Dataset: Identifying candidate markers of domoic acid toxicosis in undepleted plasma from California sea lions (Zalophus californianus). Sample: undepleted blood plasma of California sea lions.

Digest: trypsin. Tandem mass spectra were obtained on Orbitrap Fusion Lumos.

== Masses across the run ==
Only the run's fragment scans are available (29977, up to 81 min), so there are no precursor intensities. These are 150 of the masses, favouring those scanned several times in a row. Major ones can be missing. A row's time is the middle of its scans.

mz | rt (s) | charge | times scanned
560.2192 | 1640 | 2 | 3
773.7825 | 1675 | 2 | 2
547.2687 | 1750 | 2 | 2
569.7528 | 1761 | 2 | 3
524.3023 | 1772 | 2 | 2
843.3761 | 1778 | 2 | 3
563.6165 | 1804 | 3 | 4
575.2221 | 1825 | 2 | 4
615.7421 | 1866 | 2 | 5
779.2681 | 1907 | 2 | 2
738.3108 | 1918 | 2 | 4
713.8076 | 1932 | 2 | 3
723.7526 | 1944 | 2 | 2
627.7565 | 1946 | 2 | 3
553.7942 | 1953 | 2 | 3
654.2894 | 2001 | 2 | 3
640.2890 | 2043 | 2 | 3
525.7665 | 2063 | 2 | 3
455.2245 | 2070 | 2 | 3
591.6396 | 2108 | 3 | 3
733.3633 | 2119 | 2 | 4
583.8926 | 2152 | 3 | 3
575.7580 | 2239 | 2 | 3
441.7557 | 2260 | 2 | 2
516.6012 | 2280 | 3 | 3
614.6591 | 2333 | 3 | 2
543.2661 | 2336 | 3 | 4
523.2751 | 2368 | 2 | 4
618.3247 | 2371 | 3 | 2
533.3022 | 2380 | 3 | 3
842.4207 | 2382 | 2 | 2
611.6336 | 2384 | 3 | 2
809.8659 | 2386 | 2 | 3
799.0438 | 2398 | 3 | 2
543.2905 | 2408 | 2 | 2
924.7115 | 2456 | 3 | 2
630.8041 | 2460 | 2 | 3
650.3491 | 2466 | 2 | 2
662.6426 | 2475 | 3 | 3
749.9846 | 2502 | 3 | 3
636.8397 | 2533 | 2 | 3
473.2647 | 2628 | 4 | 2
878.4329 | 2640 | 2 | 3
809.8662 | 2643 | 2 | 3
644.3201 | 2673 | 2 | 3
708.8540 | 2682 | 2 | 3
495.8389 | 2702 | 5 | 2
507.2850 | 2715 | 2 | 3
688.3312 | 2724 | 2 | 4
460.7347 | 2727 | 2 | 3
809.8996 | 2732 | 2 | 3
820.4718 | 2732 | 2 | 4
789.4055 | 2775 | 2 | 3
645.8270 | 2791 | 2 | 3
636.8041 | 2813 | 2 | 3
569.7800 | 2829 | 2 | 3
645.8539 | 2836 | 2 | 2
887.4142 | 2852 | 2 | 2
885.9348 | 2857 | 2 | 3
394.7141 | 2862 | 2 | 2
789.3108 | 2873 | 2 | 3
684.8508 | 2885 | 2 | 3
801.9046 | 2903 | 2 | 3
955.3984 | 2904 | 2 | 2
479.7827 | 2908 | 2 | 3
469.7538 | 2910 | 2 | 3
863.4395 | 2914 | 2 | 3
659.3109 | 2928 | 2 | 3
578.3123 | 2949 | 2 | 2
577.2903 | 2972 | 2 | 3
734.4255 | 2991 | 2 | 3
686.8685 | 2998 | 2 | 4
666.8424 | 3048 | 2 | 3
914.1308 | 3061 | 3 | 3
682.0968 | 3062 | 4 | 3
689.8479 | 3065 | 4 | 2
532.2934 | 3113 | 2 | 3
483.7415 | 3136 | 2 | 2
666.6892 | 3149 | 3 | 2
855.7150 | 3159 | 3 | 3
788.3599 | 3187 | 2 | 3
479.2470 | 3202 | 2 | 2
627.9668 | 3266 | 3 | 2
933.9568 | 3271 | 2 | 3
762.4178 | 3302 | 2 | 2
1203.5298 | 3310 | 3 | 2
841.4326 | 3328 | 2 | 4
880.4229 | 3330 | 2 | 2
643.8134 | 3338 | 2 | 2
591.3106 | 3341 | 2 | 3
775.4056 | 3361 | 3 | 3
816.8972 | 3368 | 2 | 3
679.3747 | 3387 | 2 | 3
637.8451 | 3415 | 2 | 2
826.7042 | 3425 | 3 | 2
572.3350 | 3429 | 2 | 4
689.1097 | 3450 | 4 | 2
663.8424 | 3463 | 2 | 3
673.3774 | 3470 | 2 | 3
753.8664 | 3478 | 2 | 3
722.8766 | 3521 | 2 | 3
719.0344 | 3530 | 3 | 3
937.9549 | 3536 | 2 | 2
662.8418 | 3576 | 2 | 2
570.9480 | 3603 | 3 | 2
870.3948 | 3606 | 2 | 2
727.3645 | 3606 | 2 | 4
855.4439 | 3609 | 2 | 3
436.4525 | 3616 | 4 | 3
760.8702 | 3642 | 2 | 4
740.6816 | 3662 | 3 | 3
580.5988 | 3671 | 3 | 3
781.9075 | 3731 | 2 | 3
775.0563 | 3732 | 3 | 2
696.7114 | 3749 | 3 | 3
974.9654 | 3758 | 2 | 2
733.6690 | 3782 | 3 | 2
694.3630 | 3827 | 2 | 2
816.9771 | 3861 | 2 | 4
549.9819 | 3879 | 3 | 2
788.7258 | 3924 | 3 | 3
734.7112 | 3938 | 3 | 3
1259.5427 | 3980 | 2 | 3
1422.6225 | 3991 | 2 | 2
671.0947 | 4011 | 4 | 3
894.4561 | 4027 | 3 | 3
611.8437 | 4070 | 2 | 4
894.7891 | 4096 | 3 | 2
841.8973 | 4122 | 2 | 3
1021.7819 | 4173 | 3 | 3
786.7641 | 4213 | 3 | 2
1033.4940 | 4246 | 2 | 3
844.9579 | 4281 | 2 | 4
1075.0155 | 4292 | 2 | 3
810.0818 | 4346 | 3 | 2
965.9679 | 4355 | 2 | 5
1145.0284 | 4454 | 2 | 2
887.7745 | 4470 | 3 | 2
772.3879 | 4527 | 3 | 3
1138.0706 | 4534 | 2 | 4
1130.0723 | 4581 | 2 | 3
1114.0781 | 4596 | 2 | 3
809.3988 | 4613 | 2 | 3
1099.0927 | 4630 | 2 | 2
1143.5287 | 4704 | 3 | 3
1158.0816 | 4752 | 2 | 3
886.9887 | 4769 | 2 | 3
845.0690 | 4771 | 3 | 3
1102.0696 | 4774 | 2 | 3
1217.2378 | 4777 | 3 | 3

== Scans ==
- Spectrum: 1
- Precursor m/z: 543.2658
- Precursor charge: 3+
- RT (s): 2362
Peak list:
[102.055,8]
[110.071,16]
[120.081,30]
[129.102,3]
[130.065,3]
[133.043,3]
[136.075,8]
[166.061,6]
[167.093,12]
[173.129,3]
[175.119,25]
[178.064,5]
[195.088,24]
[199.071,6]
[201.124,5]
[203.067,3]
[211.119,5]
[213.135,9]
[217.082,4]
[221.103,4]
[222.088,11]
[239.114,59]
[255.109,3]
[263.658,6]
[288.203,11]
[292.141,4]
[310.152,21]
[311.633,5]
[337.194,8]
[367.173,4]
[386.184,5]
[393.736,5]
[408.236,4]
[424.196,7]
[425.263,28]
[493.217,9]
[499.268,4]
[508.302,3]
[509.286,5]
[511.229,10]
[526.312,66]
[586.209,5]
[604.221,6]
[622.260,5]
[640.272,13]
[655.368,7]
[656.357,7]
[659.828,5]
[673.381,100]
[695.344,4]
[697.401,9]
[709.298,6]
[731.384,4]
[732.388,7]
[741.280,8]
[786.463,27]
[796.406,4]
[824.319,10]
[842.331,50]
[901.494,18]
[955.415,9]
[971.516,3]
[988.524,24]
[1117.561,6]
Proposed sequence: THAGGSESDIFTHLR - 99%
Protein: Fibrinogen alpha chain (FGA, A0A6J2DLB9)
Identified fragments:
ion	m/z
E immonium	102.06
H immonium	110.07
F immonium	120.08
y1	175.12
int(SE-H2O)	199.07
int(SD)	203.07
a2	211.12
y3++	213.14
int(SE)	217.08
b2-H2O	221.10
b2	239.11
y4++	263.66
y2	288.20
b3-H2O	292.14
b3	310.15
b7-H2O++	311.63
y5++	337.19
b4	367.17
int(FTH)	386.18
y6++	393.74
y3-NH3	408.24
b5	424.20
y3	425.26
b6-H2O	493.22
int(IFTH)	499.27
y4-H2O	508.30
y4-NH3	509.29
b6	511.23
y4	526.31
b7-H2O	622.26
b7	640.27
y5-H2O	655.37
y5-NH3	656.36
y12++	659.83
y5	673.38
y13++	695.34
b8-H2O	709.30
y6	786.46
b9-H2O	824.32
b9	842.33
y7	901.49
b10	955.42
y8	988.52
y9	1117.56

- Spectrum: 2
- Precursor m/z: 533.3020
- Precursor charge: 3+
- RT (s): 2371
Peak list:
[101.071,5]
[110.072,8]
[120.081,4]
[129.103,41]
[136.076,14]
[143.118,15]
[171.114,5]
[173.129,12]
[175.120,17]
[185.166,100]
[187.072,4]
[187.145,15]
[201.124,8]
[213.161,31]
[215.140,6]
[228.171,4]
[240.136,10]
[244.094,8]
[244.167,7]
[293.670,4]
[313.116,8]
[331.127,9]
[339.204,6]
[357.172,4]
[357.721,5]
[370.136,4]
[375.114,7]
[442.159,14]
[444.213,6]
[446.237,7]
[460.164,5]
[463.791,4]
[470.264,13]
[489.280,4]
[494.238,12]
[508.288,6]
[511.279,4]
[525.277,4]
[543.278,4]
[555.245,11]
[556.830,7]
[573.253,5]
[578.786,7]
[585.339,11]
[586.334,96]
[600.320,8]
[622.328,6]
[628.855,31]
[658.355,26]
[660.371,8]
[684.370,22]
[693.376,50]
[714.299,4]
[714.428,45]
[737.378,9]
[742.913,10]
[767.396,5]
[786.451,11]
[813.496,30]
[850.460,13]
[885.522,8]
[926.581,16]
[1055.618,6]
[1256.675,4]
Proposed sequence: LDLSENTIQAIPRK - 85%; alternatively LDLSENITQAIPRK - 5%
Two adjacent residues could be the other way round.
Protein: Slit homolog 1 protein isoform X1 (SLIT1, A0A6P9F303)
Identified fragments under the best match:
ion	m/z
Q immonium	101.07
y1-H2O	129.10
a2	201.12
y8++	463.79
y10++	585.34
y11++	628.86
y13++	742.91
y8	926.58

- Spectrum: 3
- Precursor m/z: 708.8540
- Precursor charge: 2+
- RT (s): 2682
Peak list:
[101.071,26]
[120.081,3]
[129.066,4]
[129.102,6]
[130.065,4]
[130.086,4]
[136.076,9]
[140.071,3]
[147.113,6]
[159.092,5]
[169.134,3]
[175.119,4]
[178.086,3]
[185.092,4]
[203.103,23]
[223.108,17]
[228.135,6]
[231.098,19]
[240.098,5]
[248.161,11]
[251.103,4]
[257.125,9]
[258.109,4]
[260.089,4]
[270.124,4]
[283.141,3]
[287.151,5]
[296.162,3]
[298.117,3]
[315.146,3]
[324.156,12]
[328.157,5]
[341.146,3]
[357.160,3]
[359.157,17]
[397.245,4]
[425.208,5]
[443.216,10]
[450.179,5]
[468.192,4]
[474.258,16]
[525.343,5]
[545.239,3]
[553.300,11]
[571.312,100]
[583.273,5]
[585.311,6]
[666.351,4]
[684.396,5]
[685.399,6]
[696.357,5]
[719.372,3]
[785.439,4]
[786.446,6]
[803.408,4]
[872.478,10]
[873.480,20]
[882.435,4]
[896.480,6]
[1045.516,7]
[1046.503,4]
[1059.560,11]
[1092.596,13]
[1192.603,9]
Proposed sequence: TEQWSTLPPETK - 99%
Protein: Complement C4-B-like (LOC113927201, A0A6J2DQU4)
Identified fragments:
ion	m/z
Q immonium	101.07
y1-H2O	129.10
y1-NH3	130.09
y1	147.11
W immonium	159.09
a2	203.10
b2	231.10
int(EQ-H2O)	240.10
y2	248.16
int(EQ)	258.11
int(QW-CO)	287.15
int(QW)	315.15
int(PPE)	324.16
b3-H2O	341.15
b3	359.16
int(PPET)	425.21
y4	474.26
b4	545.24
y5-H2O	553.30
y5	571.31
y6	684.40
y7	785.44
y8	872.48

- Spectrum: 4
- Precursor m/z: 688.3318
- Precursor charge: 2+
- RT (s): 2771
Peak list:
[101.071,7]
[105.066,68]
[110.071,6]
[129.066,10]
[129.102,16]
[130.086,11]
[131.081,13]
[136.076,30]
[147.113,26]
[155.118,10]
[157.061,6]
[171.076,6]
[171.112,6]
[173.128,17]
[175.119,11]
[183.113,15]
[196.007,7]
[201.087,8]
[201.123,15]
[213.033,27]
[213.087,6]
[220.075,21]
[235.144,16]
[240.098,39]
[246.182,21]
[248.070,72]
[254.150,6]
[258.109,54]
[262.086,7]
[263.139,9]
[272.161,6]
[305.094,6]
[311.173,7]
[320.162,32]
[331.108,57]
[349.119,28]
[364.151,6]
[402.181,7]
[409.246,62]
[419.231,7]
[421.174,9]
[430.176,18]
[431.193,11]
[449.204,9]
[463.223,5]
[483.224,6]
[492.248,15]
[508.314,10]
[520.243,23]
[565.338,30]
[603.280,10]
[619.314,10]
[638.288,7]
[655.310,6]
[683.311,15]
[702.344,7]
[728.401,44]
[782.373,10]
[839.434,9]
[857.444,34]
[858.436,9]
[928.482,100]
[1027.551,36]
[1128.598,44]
Proposed sequence: SC[Carbamidomethyl]TVAEYGVYVK - 99%
Protein: Haptoglobin (LOC113935937, A0A6J2EZV6)
Identified fragments:
ion	m/z
y1-H2O	129.10
y1-NH3	130.09
Y immonium	136.08
y1	147.11
int(VA)	171.11
int(TV-CO)	173.13
int(TV-H2O)	183.11
int(AE)	201.09
int(TV)	201.12
a2	220.08
int(VY-CO)	235.14
y2	246.18
b2	248.07
int(TVA-H2O)	254.15
int(C[Carbamidomethyl]T)	262.09
int(VY)	263.14
int(TVA)	272.16
int(YGV)	320.16
b3-H2O	331.11
b3	349.12
int(AEY)	364.15
y3	409.25
int(GVYV)	419.23
int(AEYG)	421.17
b4-H2O	430.18
int(EYGV)	449.20
int(VAEY)	463.22
int(YGVY)	483.22
y4	508.31
y5	565.34
y6	728.40
y7-H2O	839.43
y7	857.44
y8	928.48
y9	1027.55
y10	1128.60

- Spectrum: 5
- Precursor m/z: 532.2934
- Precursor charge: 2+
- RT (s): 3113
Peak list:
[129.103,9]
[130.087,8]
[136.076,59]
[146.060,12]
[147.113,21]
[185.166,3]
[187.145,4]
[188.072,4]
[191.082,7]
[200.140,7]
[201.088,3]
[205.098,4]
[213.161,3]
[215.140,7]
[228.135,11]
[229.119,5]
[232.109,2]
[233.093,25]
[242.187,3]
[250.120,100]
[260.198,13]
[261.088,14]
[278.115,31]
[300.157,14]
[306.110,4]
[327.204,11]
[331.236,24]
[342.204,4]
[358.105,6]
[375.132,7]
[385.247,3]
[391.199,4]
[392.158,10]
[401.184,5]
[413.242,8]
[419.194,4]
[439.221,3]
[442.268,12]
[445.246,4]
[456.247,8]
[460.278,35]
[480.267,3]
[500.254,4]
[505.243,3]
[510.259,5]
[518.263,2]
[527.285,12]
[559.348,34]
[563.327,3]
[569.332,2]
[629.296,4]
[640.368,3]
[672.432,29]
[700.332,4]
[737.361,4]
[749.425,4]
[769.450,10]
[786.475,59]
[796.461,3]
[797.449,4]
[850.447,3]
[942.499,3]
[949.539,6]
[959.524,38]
Proposed sequence: NYNLVEALK - 99%
Protein: Heparin cofactor 2 (SERPIND1, A0A6J2BGW6)
Identified fragments:
ion	m/z
y1-H2O	129.10
y1-NH3	130.09
Y immonium	136.08
y1	147.11
int(LV-CO)	185.17
int(NL-CO)	200.14
int(EA)	201.09
int(LV)	213.16
int(NL)	228.14
int(VE)	229.12
y2-H2O	242.19
a2	250.12
y2	260.20
b2-NH3	261.09
b2	278.12
int(VEA)	300.16
int(NLV)	327.20
y3	331.24
int(LVE)	342.20
b3-NH3	375.13
int(YNL)	391.20
b3	392.16
int(LVEA)	413.24
y4-H2O	442.27
int(NLVE)	456.25
y4	460.28
b4	505.24
y5	559.35
y6	672.43
y7-NH3	769.45
y7	786.48
y8	949.54

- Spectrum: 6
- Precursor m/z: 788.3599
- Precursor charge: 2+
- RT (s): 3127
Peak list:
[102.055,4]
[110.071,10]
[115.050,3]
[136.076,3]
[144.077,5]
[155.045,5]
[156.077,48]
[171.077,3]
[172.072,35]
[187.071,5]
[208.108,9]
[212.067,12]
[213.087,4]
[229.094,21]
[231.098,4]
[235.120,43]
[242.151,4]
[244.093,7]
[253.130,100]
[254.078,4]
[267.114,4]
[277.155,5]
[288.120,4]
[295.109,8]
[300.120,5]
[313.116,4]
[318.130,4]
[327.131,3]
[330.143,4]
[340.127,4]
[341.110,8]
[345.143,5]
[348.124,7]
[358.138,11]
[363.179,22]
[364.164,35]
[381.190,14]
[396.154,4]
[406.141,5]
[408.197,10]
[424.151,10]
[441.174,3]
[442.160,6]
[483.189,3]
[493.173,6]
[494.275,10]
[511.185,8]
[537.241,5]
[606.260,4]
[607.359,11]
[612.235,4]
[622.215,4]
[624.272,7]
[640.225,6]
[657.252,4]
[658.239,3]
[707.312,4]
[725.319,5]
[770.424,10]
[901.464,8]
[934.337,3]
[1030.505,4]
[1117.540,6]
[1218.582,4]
Proposed sequence: NGGETSEMYLIQPH - 99%
Protein: Fibrinogen beta chain (FGB, A0A6J2DE39)
Identified fragments:
ion	m/z
E immonium	102.06
H immonium	110.07
int(GG)	115.05
Y immonium	136.08
a2	144.08
b2-NH3	155.05
y1	156.08
b2	172.07
int(GE)	187.07
b3-NH3	212.07
int(ET-H2O)	213.09
b3	229.09
int(ET)	231.10
y2-H2O	235.12
int(IQ)	242.15
int(GGE)	244.09
y2	253.13
int(YL)	277.16
int(GET)	288.12
int(ETS-H2O)	300.12
int(ETS)	318.13
a4	330.14
b4-H2O	340.13
b4-NH3	341.11
int(GGET)	345.14
int(SEM)	348.12
b4	358.14
y3-H2O	363.18
y3-NH3	364.16
y3	381.19
int(MYL)	408.20
b5-H2O	441.17
b5-NH3	442.16
y4	494.28
int(SEMY)	511.19
int(EMYL)	537.24
y5	607.36
b7-H2O	657.25
b7-NH3	658.24
y6	770.42
y7	901.46
y8	1030.51
y9	1117.54
y10	1218.58

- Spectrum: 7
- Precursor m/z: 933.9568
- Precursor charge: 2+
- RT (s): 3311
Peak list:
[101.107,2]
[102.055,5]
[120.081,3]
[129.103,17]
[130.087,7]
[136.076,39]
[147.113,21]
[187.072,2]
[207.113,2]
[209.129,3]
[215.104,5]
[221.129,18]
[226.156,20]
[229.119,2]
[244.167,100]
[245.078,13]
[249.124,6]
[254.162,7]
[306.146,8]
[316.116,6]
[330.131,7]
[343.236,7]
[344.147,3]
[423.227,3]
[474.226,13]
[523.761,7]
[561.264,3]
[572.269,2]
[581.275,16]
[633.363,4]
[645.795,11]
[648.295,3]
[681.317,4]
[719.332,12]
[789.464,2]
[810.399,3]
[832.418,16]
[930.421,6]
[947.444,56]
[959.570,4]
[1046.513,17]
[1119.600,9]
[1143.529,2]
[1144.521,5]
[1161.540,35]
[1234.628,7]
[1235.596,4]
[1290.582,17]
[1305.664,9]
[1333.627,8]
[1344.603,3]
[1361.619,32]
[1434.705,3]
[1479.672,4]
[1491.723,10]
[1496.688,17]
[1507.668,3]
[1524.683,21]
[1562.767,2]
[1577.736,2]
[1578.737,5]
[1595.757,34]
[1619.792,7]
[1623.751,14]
Proposed sequence: RPC[Carbamidomethyl]FSALDVDEAYVPK - 99%
Protein: Albumin (ALB, A0A6J2DJK1)
Identified fragments:
ion	m/z
K immonium	101.11
E immonium	102.06
F immonium	120.08
y1-H2O	129.10
y1-NH3	130.09
Y immonium	136.08
y1	147.11
int(DV)	215.10
y2-H2O	226.16
int(LD)	229.12
y2	244.17
int(DE)	245.08
b2	254.16
int(FSA)	306.15
int(DEA)	316.12
int(DVD)	330.13
y3	343.24
int(VDE)	344.15
b8++	474.23
b9++	523.76
b4	561.26
b10-H2O++	572.27
b10++	581.28
b11++	645.80
b5	648.30
b12++	681.32
b6	719.33
b7	832.42
b8-NH3	930.42
b8	947.44
b9	1046.51
b10-H2O	1143.53
b10-NH3	1144.52
b10	1161.54
b11	1290.58
a12	1333.63
b12-NH3	1344.60
b12	1361.62
a13	1496.69
b13-NH3	1507.67
b13	1524.68
y14-H2O	1595.76
b14	1623.75

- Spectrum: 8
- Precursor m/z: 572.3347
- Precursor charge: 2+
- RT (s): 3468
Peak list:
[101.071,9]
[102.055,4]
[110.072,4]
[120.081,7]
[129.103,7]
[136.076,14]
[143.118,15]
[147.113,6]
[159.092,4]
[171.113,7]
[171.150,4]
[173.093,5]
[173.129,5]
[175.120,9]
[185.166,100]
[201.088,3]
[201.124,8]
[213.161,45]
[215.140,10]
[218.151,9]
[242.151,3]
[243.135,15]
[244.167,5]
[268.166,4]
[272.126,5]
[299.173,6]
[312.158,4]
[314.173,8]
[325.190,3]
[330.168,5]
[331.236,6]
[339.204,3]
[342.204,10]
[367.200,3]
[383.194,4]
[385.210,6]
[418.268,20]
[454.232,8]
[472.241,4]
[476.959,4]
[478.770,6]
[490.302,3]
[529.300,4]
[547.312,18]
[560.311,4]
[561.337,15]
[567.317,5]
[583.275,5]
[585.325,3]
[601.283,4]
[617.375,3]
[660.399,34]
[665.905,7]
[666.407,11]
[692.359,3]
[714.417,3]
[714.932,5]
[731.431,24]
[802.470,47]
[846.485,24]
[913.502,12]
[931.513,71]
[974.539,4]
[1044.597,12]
Proposed sequence: VLEAALESLAK - 99%
Protein: Fetuin-B (FETUB, A0A6J2CI66)
Identified fragments:
ion	m/z
E immonium	102.06
y1-H2O	129.10
y1	147.11
int(EA-CO)	173.09
a2	185.17
int(EA)	201.09
y2-NH3	201.12
b2	213.16
int(LE-CO)	215.14
y2	218.15
int(LE)	243.14
int(EAA)	272.13
int(LES-H2O)	312.16
int(LEA)	314.17
int(LES)	330.17
y3	331.24
b3	342.20
int(LEAA)	385.21
y4	418.27
y5-H2O	529.30
y5	547.31
y6	660.40
y7	731.43
y8	802.47
y9-H2O	913.50
y9	931.51
y10	1044.60

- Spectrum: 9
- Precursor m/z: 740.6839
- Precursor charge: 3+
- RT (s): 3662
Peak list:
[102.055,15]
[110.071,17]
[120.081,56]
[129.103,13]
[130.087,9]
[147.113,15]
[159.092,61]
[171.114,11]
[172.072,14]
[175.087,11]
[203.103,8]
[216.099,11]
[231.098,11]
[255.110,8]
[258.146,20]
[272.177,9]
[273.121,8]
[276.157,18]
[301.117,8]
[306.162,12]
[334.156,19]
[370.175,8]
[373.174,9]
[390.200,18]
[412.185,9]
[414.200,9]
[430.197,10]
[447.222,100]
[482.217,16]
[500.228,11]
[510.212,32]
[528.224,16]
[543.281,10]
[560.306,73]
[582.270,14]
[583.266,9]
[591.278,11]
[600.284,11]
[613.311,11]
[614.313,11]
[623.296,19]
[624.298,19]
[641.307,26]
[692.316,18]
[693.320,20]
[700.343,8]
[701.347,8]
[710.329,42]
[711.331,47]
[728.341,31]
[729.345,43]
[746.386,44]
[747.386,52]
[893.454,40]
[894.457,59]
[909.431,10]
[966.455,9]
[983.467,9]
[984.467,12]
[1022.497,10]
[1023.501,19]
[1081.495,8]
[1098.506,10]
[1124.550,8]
Proposed sequence: EGFGHLSPTGNTEFWLGNEK - 99%
Protein: Fibrinogen gamma chain (FGG, A0A6J2DFB1)
Identified fragments:
ion	m/z
a1	102.06
H immonium	110.07
F immonium	120.08
y1-H2O	129.10
y1-NH3	130.09
y1	147.11
W immonium	159.09
int(LG)	171.11
int(GN)	172.07
int(TE-CO)	203.10
int(NT)	216.10
int(TE)	231.10
int(TGN-H2O)	255.11
y2-H2O	258.15
int(TGN)	273.12
y2	276.16
int(GNE)	301.12
int(FW-CO)	306.16
int(FW)	334.16
int(PTGN)	370.18
y3-NH3	373.17
y3	390.20
int(LGNE)	414.20
y4-NH3	430.20
y4	447.22
a5	500.23
b5-H2O	510.21
b5	528.22
y5-NH3	543.28
y5	560.31
a6	613.31
b6-H2O	623.30
b6	641.31
a7	700.34
b7-H2O	710.33
b7	728.34
y6	746.39
y7	893.45
b10	983.47
y8	1022.50

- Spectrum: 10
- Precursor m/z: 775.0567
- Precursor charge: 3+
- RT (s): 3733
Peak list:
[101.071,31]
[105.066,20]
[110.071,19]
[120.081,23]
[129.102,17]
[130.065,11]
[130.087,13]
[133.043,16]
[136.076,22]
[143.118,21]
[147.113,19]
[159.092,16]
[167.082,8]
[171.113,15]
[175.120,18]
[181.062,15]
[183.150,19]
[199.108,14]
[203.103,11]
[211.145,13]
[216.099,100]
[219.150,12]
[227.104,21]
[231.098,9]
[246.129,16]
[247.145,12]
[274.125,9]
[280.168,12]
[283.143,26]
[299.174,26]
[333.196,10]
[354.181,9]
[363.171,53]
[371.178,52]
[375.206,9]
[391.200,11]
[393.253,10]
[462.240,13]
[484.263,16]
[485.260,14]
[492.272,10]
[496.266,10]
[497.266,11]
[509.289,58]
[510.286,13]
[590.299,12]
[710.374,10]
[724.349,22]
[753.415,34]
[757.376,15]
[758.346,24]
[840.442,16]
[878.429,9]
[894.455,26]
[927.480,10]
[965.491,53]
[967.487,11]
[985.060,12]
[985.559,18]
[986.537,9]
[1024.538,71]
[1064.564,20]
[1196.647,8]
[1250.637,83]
Proposed sequence: SQFVQPIC[Carbamidomethyl]LPEPSSPFPAGHK - 99%
Protein: Serine protease HGFAC (HGFAC, A0A6P9FJN8)
Identified fragments:
ion	m/z
Q immonium	101.07
H immonium	110.07
F immonium	120.08
y1-H2O	129.10
y1-NH3	130.09
C(cam) immonium	133.04
y1	147.11
b2	216.10
b3	363.17
int(PIC[Carbamidomethyl])	371.18
int(QFV)	375.21
b4	462.24
int(PIC[Carbamidomethyl]L)	484.26
y5	509.29
b5	590.30
y7	753.42
y8	840.44
y9	927.48
y10	1024.54
y12	1250.64

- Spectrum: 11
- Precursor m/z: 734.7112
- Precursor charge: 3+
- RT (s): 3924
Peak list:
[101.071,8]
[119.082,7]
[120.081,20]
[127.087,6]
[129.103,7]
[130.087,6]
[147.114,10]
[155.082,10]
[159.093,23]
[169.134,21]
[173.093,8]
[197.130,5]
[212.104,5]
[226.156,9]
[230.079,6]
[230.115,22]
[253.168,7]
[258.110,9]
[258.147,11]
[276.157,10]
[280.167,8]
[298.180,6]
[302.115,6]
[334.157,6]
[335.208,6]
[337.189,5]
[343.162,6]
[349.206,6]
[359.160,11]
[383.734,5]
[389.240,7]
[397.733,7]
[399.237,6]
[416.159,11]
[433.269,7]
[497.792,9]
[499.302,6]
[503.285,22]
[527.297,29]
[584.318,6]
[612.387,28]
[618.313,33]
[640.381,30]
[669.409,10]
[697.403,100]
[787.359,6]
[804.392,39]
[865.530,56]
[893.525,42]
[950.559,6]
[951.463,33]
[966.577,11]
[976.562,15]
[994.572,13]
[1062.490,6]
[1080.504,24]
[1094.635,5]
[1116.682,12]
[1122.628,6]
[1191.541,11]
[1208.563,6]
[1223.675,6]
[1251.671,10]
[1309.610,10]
Proposed sequence: LREQIGPVTQEFWDNLEK - 99%
Protein: Apolipoprotein A-I (APOA1, A0A6J2BWZ3)
Identified fragments:
ion	m/z
Q immonium	101.07
F immonium	120.08
b2-NH3++	127.09
y1-H2O	129.10
y1-NH3	130.09
y1	147.11
int(GP)	155.08
W immonium	159.09
int(PV-CO)	169.13
int(PV)	197.13
int(TQ-H2O)	212.10
int(DN)	230.08
int(TQ)	230.12
b2-NH3	253.17
int(EQ)	258.11
y2-H2O	258.15
y2	276.16
int(PVT-H2O)	280.17
int(PVT)	298.18
int(WD)	302.12
int(FW)	334.16
int(DNL)	343.16
b6++	349.21
int(TQE)	359.16
y3	389.24
b7++	397.73
b3	399.24
int(WDN)	416.16
b9++	497.79
a4	499.30
y4	503.29
b4	527.30
a5	612.39
y5	618.31
b5	640.38
a6	669.41
b6	697.40
y6-NH3	787.36
y6	804.39
a8	865.53
b8	893.53
y7	951.46
a9	966.58
b9-H2O	976.56
b9	994.57
y8-H2O	1062.49
y8	1080.50
a10	1094.64
b10	1122.63
y9-NH3	1191.54
y9	1208.56
a11	1223.68
b11	1251.67
y10	1309.61

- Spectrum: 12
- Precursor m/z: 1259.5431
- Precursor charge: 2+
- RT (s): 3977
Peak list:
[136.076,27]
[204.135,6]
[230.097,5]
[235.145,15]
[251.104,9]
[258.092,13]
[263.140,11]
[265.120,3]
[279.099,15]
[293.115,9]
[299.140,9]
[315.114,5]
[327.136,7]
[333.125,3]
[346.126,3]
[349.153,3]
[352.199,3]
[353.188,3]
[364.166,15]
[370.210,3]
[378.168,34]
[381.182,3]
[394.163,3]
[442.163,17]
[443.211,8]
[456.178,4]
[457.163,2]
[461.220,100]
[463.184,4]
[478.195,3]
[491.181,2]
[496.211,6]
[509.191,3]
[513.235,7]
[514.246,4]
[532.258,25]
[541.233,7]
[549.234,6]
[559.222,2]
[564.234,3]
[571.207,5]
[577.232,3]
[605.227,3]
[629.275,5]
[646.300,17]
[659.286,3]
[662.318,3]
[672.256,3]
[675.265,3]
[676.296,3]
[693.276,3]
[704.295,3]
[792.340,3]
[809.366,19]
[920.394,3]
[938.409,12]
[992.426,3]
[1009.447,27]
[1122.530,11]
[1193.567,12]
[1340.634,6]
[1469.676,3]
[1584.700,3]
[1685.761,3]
Proposed sequence: VYDYYETDEFAIAEYNAPC[Carbamidomethyl]GK - 99%
Protein: Alpha-2-macroglobulin (LOC113922167, A0A6J2D0A8)
Identified fragments:
ion	m/z
Y immonium	136.08
y2	204.14
int(PC[Carbamidomethyl]-CO)	230.10
a2	235.15
int(YD-CO)	251.10
int(PC[Carbamidomethyl])	258.09
b2	263.14
int(YE-CO)	265.12
int(YD)	279.10
int(YE)	293.12
int(YY-CO)	299.14
int(PC[Carbamidomethyl]G)	315.11
int(YY)	327.14
int(ETD)	346.13
int(YNA)	349.15
y3	364.17
b3	378.17
int(YET)	394.16
int(YDY)	442.16
y4-H2O	443.21
int(YYE)	456.18
y4	461.22
int(DEFA)	463.18
int(AEYN)	478.20
int(YETD)	509.19
a4	513.24
y5	532.26
b4	541.23
int(DYYE)	571.21
int(YDYY)	605.23
y6-NH3	629.28
y6	646.30
a5	676.30
b5	704.30
y7-NH3	792.34
y7	809.37
y8-H2O	920.39
y8	938.41
y9-NH3	992.43
y9	1009.45
y10	1122.53
y11	1193.57
y12	1340.63
y13	1469.68
y14	1584.70
y15	1685.76

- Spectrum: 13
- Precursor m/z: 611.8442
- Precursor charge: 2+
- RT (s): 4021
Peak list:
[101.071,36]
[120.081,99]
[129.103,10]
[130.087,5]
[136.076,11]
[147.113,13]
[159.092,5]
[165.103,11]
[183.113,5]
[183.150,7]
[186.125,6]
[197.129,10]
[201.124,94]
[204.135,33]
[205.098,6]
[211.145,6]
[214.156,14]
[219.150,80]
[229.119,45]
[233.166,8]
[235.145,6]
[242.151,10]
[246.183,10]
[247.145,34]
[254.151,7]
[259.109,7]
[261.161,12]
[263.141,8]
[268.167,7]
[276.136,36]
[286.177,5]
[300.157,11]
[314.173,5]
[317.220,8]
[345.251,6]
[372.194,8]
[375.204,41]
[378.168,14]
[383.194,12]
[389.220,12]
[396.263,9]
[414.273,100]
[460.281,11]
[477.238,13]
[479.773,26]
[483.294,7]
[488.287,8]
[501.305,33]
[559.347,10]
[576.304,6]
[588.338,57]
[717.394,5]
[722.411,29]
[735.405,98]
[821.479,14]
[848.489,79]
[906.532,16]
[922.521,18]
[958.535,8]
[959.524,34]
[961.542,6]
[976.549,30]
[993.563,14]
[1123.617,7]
Proposed sequence: VFQLFSSPLGK - 99%
Protein: Serotransferrin (LOC113916747, A0A6J2CBT6)
Identified fragments:
ion	m/z
Q immonium	101.07
F immonium	120.08
y1-H2O	129.10
y1-NH3	130.09
y1	147.11
int(PL-CO)	183.15
y2-H2O	186.13
y2	204.14
int(PL)	211.15
a2	219.15
int(LF-CO)	233.17
y5-H2O++	242.15
b2	247.15
int(LF)	261.16
int(PLG)	268.17
int(FQ)	276.14
y3	317.22
b3	375.20
int(FQL)	389.22
y4-H2O	396.26
y4	414.27
y9-H2O++	479.77
y5-H2O	483.29
b4	488.29
y5	501.31
y6	588.34
y7-H2O	717.39
y7	735.41
y8	848.49
y9-H2O	958.54
y9-NH3	959.52
y9	976.55
y10	1123.62

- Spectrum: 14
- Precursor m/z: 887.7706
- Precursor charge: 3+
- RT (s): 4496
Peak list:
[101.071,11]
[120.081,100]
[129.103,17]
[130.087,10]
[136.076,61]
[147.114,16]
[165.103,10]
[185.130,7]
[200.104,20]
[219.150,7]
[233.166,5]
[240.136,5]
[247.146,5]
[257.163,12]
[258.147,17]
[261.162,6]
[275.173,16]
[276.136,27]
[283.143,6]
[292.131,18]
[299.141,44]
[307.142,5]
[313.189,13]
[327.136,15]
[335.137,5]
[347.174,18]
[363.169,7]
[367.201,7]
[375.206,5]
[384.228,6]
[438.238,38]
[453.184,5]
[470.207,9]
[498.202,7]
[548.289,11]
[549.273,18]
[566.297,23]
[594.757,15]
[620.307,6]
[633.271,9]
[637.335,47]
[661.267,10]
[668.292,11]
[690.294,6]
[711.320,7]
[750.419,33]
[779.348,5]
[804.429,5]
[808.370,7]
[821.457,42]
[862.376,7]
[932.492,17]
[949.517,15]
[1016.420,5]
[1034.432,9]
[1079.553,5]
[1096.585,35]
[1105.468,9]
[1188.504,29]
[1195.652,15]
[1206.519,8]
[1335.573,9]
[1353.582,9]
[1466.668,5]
Proposed sequence: YYGGGYGSTQATFLVFQALAQYQK - 99%
Protein: Complement C3 (C3, A0A6J2C6Z1)
Identified fragments:
ion	m/z
Q immonium	101.07
F immonium	120.08
y1-H2O	129.10
y1-NH3	130.09
Y immonium	136.08
y1	147.11
int(AL)	185.13
int(QA)	200.10
int(VF-CO)	219.15
int(FL-CO)	233.17
int(VF)	247.15
y2-H2O	257.16
y2-NH3	258.15
int(FL)	261.16
y2	275.17
int(FQ)	276.14
int(QY)	292.13
a2	299.14
int(QAL)	313.19
b2	327.14
int(YGGG)	335.14
int(FQA)	347.17
int(AQY)	363.17
y6-NH3++	367.20
int(VFQ)	375.21
int(QALA)	384.23
y3	438.24
a5	470.21
b5	498.20
y4-H2O	548.29
y4-NH3	549.27
y4	566.30
y5-NH3	620.31
a6	633.27
y5	637.34
b6	661.27
y6	750.42
y7-NH3	804.43
y7	821.46
y8-NH3	932.49
y8	949.52
b10-H2O	1016.42
b10	1034.43
y9-NH3	1079.55
y9	1096.59
b11	1105.47
b12-H2O	1188.50
y10	1195.65
b12	1206.52
b13-H2O	1335.57
b13	1353.58
b14	1466.67

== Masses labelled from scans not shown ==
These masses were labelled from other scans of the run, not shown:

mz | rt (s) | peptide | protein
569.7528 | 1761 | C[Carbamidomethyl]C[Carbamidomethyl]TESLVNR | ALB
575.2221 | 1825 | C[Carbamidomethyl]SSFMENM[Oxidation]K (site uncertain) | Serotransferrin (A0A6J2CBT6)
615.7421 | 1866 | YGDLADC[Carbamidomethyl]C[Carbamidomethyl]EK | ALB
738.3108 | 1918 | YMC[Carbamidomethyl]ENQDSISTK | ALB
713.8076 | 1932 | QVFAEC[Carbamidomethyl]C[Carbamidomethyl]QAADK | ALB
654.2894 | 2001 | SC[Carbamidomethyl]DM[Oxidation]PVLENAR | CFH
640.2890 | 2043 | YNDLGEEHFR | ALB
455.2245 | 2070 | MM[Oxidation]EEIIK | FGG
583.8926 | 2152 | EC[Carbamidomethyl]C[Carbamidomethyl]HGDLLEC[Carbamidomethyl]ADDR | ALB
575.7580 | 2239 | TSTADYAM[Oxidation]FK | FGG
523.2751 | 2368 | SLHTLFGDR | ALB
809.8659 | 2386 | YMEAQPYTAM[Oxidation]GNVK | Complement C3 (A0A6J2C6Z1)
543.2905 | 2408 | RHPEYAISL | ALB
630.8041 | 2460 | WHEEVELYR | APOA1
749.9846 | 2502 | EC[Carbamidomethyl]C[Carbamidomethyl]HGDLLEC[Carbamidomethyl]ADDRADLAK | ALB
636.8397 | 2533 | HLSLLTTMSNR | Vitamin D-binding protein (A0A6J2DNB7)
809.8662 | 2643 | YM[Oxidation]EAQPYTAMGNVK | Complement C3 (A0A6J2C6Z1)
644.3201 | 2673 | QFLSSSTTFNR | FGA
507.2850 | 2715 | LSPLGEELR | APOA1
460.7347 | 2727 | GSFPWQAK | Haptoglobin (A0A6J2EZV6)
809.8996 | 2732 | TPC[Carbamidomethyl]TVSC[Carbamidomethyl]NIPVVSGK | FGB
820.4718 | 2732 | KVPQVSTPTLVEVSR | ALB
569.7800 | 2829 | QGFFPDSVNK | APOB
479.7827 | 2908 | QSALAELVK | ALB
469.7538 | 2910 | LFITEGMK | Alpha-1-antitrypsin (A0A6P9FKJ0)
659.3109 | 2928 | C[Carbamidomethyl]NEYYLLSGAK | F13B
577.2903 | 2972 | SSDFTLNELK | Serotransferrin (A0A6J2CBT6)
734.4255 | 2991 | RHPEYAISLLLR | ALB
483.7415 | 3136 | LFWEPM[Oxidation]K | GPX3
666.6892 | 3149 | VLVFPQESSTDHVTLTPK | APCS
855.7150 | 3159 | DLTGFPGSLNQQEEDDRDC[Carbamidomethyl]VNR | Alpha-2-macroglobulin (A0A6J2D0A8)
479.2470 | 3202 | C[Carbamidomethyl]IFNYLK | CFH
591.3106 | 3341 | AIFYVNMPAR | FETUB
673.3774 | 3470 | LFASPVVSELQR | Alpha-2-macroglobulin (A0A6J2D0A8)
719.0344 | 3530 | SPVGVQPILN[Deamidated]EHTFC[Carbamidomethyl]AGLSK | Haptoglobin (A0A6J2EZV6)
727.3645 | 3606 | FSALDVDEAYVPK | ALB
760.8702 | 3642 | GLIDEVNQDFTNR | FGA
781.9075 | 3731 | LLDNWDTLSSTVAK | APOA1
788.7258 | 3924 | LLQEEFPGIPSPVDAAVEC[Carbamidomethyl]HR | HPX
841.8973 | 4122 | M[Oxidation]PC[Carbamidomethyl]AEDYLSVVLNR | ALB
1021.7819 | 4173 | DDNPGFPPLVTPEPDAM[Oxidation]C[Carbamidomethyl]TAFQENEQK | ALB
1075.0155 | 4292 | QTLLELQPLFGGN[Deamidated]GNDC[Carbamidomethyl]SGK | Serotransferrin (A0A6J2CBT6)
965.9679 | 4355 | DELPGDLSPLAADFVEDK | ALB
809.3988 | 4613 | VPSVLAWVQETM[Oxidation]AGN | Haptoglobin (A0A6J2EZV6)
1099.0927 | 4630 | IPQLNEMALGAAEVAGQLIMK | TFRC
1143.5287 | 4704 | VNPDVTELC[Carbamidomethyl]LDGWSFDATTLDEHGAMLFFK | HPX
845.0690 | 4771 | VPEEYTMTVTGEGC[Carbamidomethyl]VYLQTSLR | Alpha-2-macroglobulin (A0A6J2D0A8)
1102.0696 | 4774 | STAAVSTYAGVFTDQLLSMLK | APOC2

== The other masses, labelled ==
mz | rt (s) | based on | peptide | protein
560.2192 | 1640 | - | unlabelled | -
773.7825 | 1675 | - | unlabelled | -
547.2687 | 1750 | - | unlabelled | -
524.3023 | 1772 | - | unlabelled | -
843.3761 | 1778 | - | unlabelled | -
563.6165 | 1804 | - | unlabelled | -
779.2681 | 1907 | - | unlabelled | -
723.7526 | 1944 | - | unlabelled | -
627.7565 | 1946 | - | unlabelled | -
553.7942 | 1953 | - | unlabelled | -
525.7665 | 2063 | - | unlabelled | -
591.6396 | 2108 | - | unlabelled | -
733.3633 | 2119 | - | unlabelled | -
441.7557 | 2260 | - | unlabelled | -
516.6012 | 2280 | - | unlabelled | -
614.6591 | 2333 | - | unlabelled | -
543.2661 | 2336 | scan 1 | THAGGSESDIFTHLR | FGA
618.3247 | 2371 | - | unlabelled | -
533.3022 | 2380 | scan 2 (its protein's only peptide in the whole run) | LDLSENTIQAIPRK | SLIT1 (rests on one peptide)
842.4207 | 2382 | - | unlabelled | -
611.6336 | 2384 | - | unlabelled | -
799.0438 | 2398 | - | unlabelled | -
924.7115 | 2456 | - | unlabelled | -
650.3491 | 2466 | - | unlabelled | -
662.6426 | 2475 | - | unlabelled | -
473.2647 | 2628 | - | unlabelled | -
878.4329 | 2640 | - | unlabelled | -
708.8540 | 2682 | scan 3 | TEQWSTLPPETK | Complement C4-B-like (A0A6J2DQU4)
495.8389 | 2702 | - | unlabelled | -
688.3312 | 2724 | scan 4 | SC[Carbamidomethyl]TVAEYGVYVK | Haptoglobin (A0A6J2EZV6)
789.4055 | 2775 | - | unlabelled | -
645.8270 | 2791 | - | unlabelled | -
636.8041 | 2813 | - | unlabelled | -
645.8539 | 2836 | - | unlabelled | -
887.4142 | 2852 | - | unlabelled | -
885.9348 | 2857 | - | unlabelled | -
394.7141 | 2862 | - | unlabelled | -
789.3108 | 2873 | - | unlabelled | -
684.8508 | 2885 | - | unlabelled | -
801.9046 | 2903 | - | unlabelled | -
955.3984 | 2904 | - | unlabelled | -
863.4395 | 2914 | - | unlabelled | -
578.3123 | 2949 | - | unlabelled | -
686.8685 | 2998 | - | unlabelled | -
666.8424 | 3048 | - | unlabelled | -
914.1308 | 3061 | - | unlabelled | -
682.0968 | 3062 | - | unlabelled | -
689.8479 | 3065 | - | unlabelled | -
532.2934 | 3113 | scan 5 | NYNLVEALK | SERPIND1
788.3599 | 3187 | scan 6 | NGGETSEMYLIQPH | FGB
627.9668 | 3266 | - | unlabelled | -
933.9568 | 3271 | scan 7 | RPC[Carbamidomethyl]FSALDVDEAYVPK | ALB
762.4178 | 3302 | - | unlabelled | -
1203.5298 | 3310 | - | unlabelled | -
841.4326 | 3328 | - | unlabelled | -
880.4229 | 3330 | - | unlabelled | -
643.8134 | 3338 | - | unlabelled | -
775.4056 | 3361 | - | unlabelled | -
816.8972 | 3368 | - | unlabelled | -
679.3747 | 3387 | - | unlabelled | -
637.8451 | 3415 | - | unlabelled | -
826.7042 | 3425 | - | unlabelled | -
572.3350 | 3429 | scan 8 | VLEAALESLAK | FETUB
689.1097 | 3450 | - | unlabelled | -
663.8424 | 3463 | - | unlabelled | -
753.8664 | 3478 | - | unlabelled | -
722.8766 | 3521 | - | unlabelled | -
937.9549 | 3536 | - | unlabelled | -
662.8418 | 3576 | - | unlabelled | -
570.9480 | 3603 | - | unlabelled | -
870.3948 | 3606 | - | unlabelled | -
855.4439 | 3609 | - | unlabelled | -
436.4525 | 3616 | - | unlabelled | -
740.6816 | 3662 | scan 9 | EGFGHLSPTGNTEFWLGNEK | FGG
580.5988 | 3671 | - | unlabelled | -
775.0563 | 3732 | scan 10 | SQFVQPIC[Carbamidomethyl]LPEPSSPFPAGHK | HGFAC
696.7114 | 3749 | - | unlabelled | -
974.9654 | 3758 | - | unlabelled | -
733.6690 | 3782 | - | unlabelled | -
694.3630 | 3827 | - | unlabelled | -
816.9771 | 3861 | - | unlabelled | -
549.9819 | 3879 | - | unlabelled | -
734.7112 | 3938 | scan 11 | LREQIGPVTQEFWDNLEK | APOA1
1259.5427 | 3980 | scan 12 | VYDYYETDEFAIAEYNAPC[Carbamidomethyl]GK | Alpha-2-macroglobulin (A0A6J2D0A8)
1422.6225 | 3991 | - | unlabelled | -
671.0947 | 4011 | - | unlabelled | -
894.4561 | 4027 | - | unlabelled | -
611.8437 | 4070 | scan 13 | VFQLFSSPLGK | Serotransferrin (A0A6J2CBT6)
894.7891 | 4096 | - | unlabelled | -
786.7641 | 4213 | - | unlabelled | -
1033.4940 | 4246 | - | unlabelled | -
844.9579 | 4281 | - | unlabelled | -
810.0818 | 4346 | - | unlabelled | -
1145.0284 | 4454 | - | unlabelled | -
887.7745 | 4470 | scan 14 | YYGGGYGSTQATFLVFQALAQYQK | Complement C3 (A0A6J2C6Z1)
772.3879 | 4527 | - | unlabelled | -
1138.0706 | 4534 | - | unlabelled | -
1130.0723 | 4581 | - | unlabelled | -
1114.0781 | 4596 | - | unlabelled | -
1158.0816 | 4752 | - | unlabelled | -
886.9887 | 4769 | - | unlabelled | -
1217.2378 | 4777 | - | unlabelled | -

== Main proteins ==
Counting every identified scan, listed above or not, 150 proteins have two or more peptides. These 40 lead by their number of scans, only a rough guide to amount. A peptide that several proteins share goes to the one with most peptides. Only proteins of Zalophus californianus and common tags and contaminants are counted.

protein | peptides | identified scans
Albumin (ALB, A0A6J2DJK1) | 186 | 594
Complement C3 (C3, A0A6J2C6Z1) | 162 | 342
Alpha-2-macroglobulin (LOC113922167, A0A6J2D0A8) | 150 | 338
Fibrinogen beta chain (FGB, A0A6J2DE39) | 53 | 165
Serotransferrin (LOC113916747, A0A6J2CBT6) | 58 | 148
Ceruloplasmin (LOC113918504, A0A6J2CG19) | 80 | 144
Fibrinogen gamma chain (FGG, A0A6J2DFB1) | 60 | 144
Complement C4-B-like (LOC113927201, A0A6J2DQU4) | 88 | 130
Hemopexin (HPX, A0A6J2C3G1) | 56 | 125
Fibrinogen alpha chain (FGA, A0A6J2DLB9) | 40 | 125
Apolipoprotein A-I (APOA1, A0A6J2BWZ3) | 46 | 120
Fibronectin (FN1, A0A6J2CPG5) | 78 | 113
Pregnancy zone protein-like isoform X1 (LOC113922136, A0A6J2D000) | 70 | 104
Fetuin-B (FETUB, A0A6J2CI66) | 41 | 97
Complement C5 (C5, A0A6J2EZS2) | 65 | 88
Plasminogen (PLG, A0A6J2DWR4) | 58 | 88
Haptoglobin (LOC113935937, A0A6J2EZV6) | 36 | 82
Apolipoprotein B-100 isoform X2 (APOB, A0A6J2F921) | 65 | 70
Complement factor H isoform X2 (CFH, A0A6P9EY91) | 40 | 70
Complement factor B (CFB, A0A6J2DV32) | 31 | 56
Phosphatidylinositol-glycan-specific phospholipase D (GPLD1, A0A6J2DMD4) | 37 | 52
Vitamin D-binding protein (GC, A0A6J2DNB7) | 30 | 51
Antithrombin-III (SERPINC1, A0A6J2EUB4) | 32 | 46
C4b-binding protein alpha chain isoform X1 (C4BPA, A0A6J2ESF8) | 25 | 45
Alpha-2-antiplasmin isoform X1 (SERPINF2, A0A6J2B382) | 30 | 44
Prothrombin (F2, A0A6P9EW85) | 30 | 43
Afamin isoform X1 (AFM, A0A6J2DHZ3) | 27 | 38
Inter-alpha-trypsin inhibitor heavy chain H4 isoform X1 (ITIH4, A0A6J2C4Q0) | 33 | 37
Alpha-1-antitrypsin (LOC113909083, A0A6P9FKJ0) | 19 | 30
Inter-alpha-trypsin inhibitor heavy chain H1 (ITIH1, A0A6J2CEM9) | 25 | 29
Inter-alpha-trypsin inhibitor heavy chain H3 (ITIH3, A0A6J2CIA4) | 19 | 29
Inhibitor of carbonic anhydrase isoform X1 (LOC113916746, A0A6J2C7W4) | 22 | 27
Inter-alpha-trypsin inhibitor heavy chain H2 isoform X1 (ITIH2, A0A6J2CZC3) | 21 | 27
Beta-2-glycoprotein 1 (APOH, A0A6J2FP10) | 19 | 27
Gelsolin (GSN, A0A6P9FCQ6) | 21 | 25
Clusterin (CLU, A0A6J2DAG9) | 17 | 25
Complement component C7 (C7, A0A6J2E426) | 20 | 24
Complement component C8 beta chain (C8B, A0A6J2C621) | 19 | 24
Complement component C6 (C6, A0A6J2DYP0) | 21 | 23
Acrosin (CFI, A0A6J2DFX3) | 18 | 22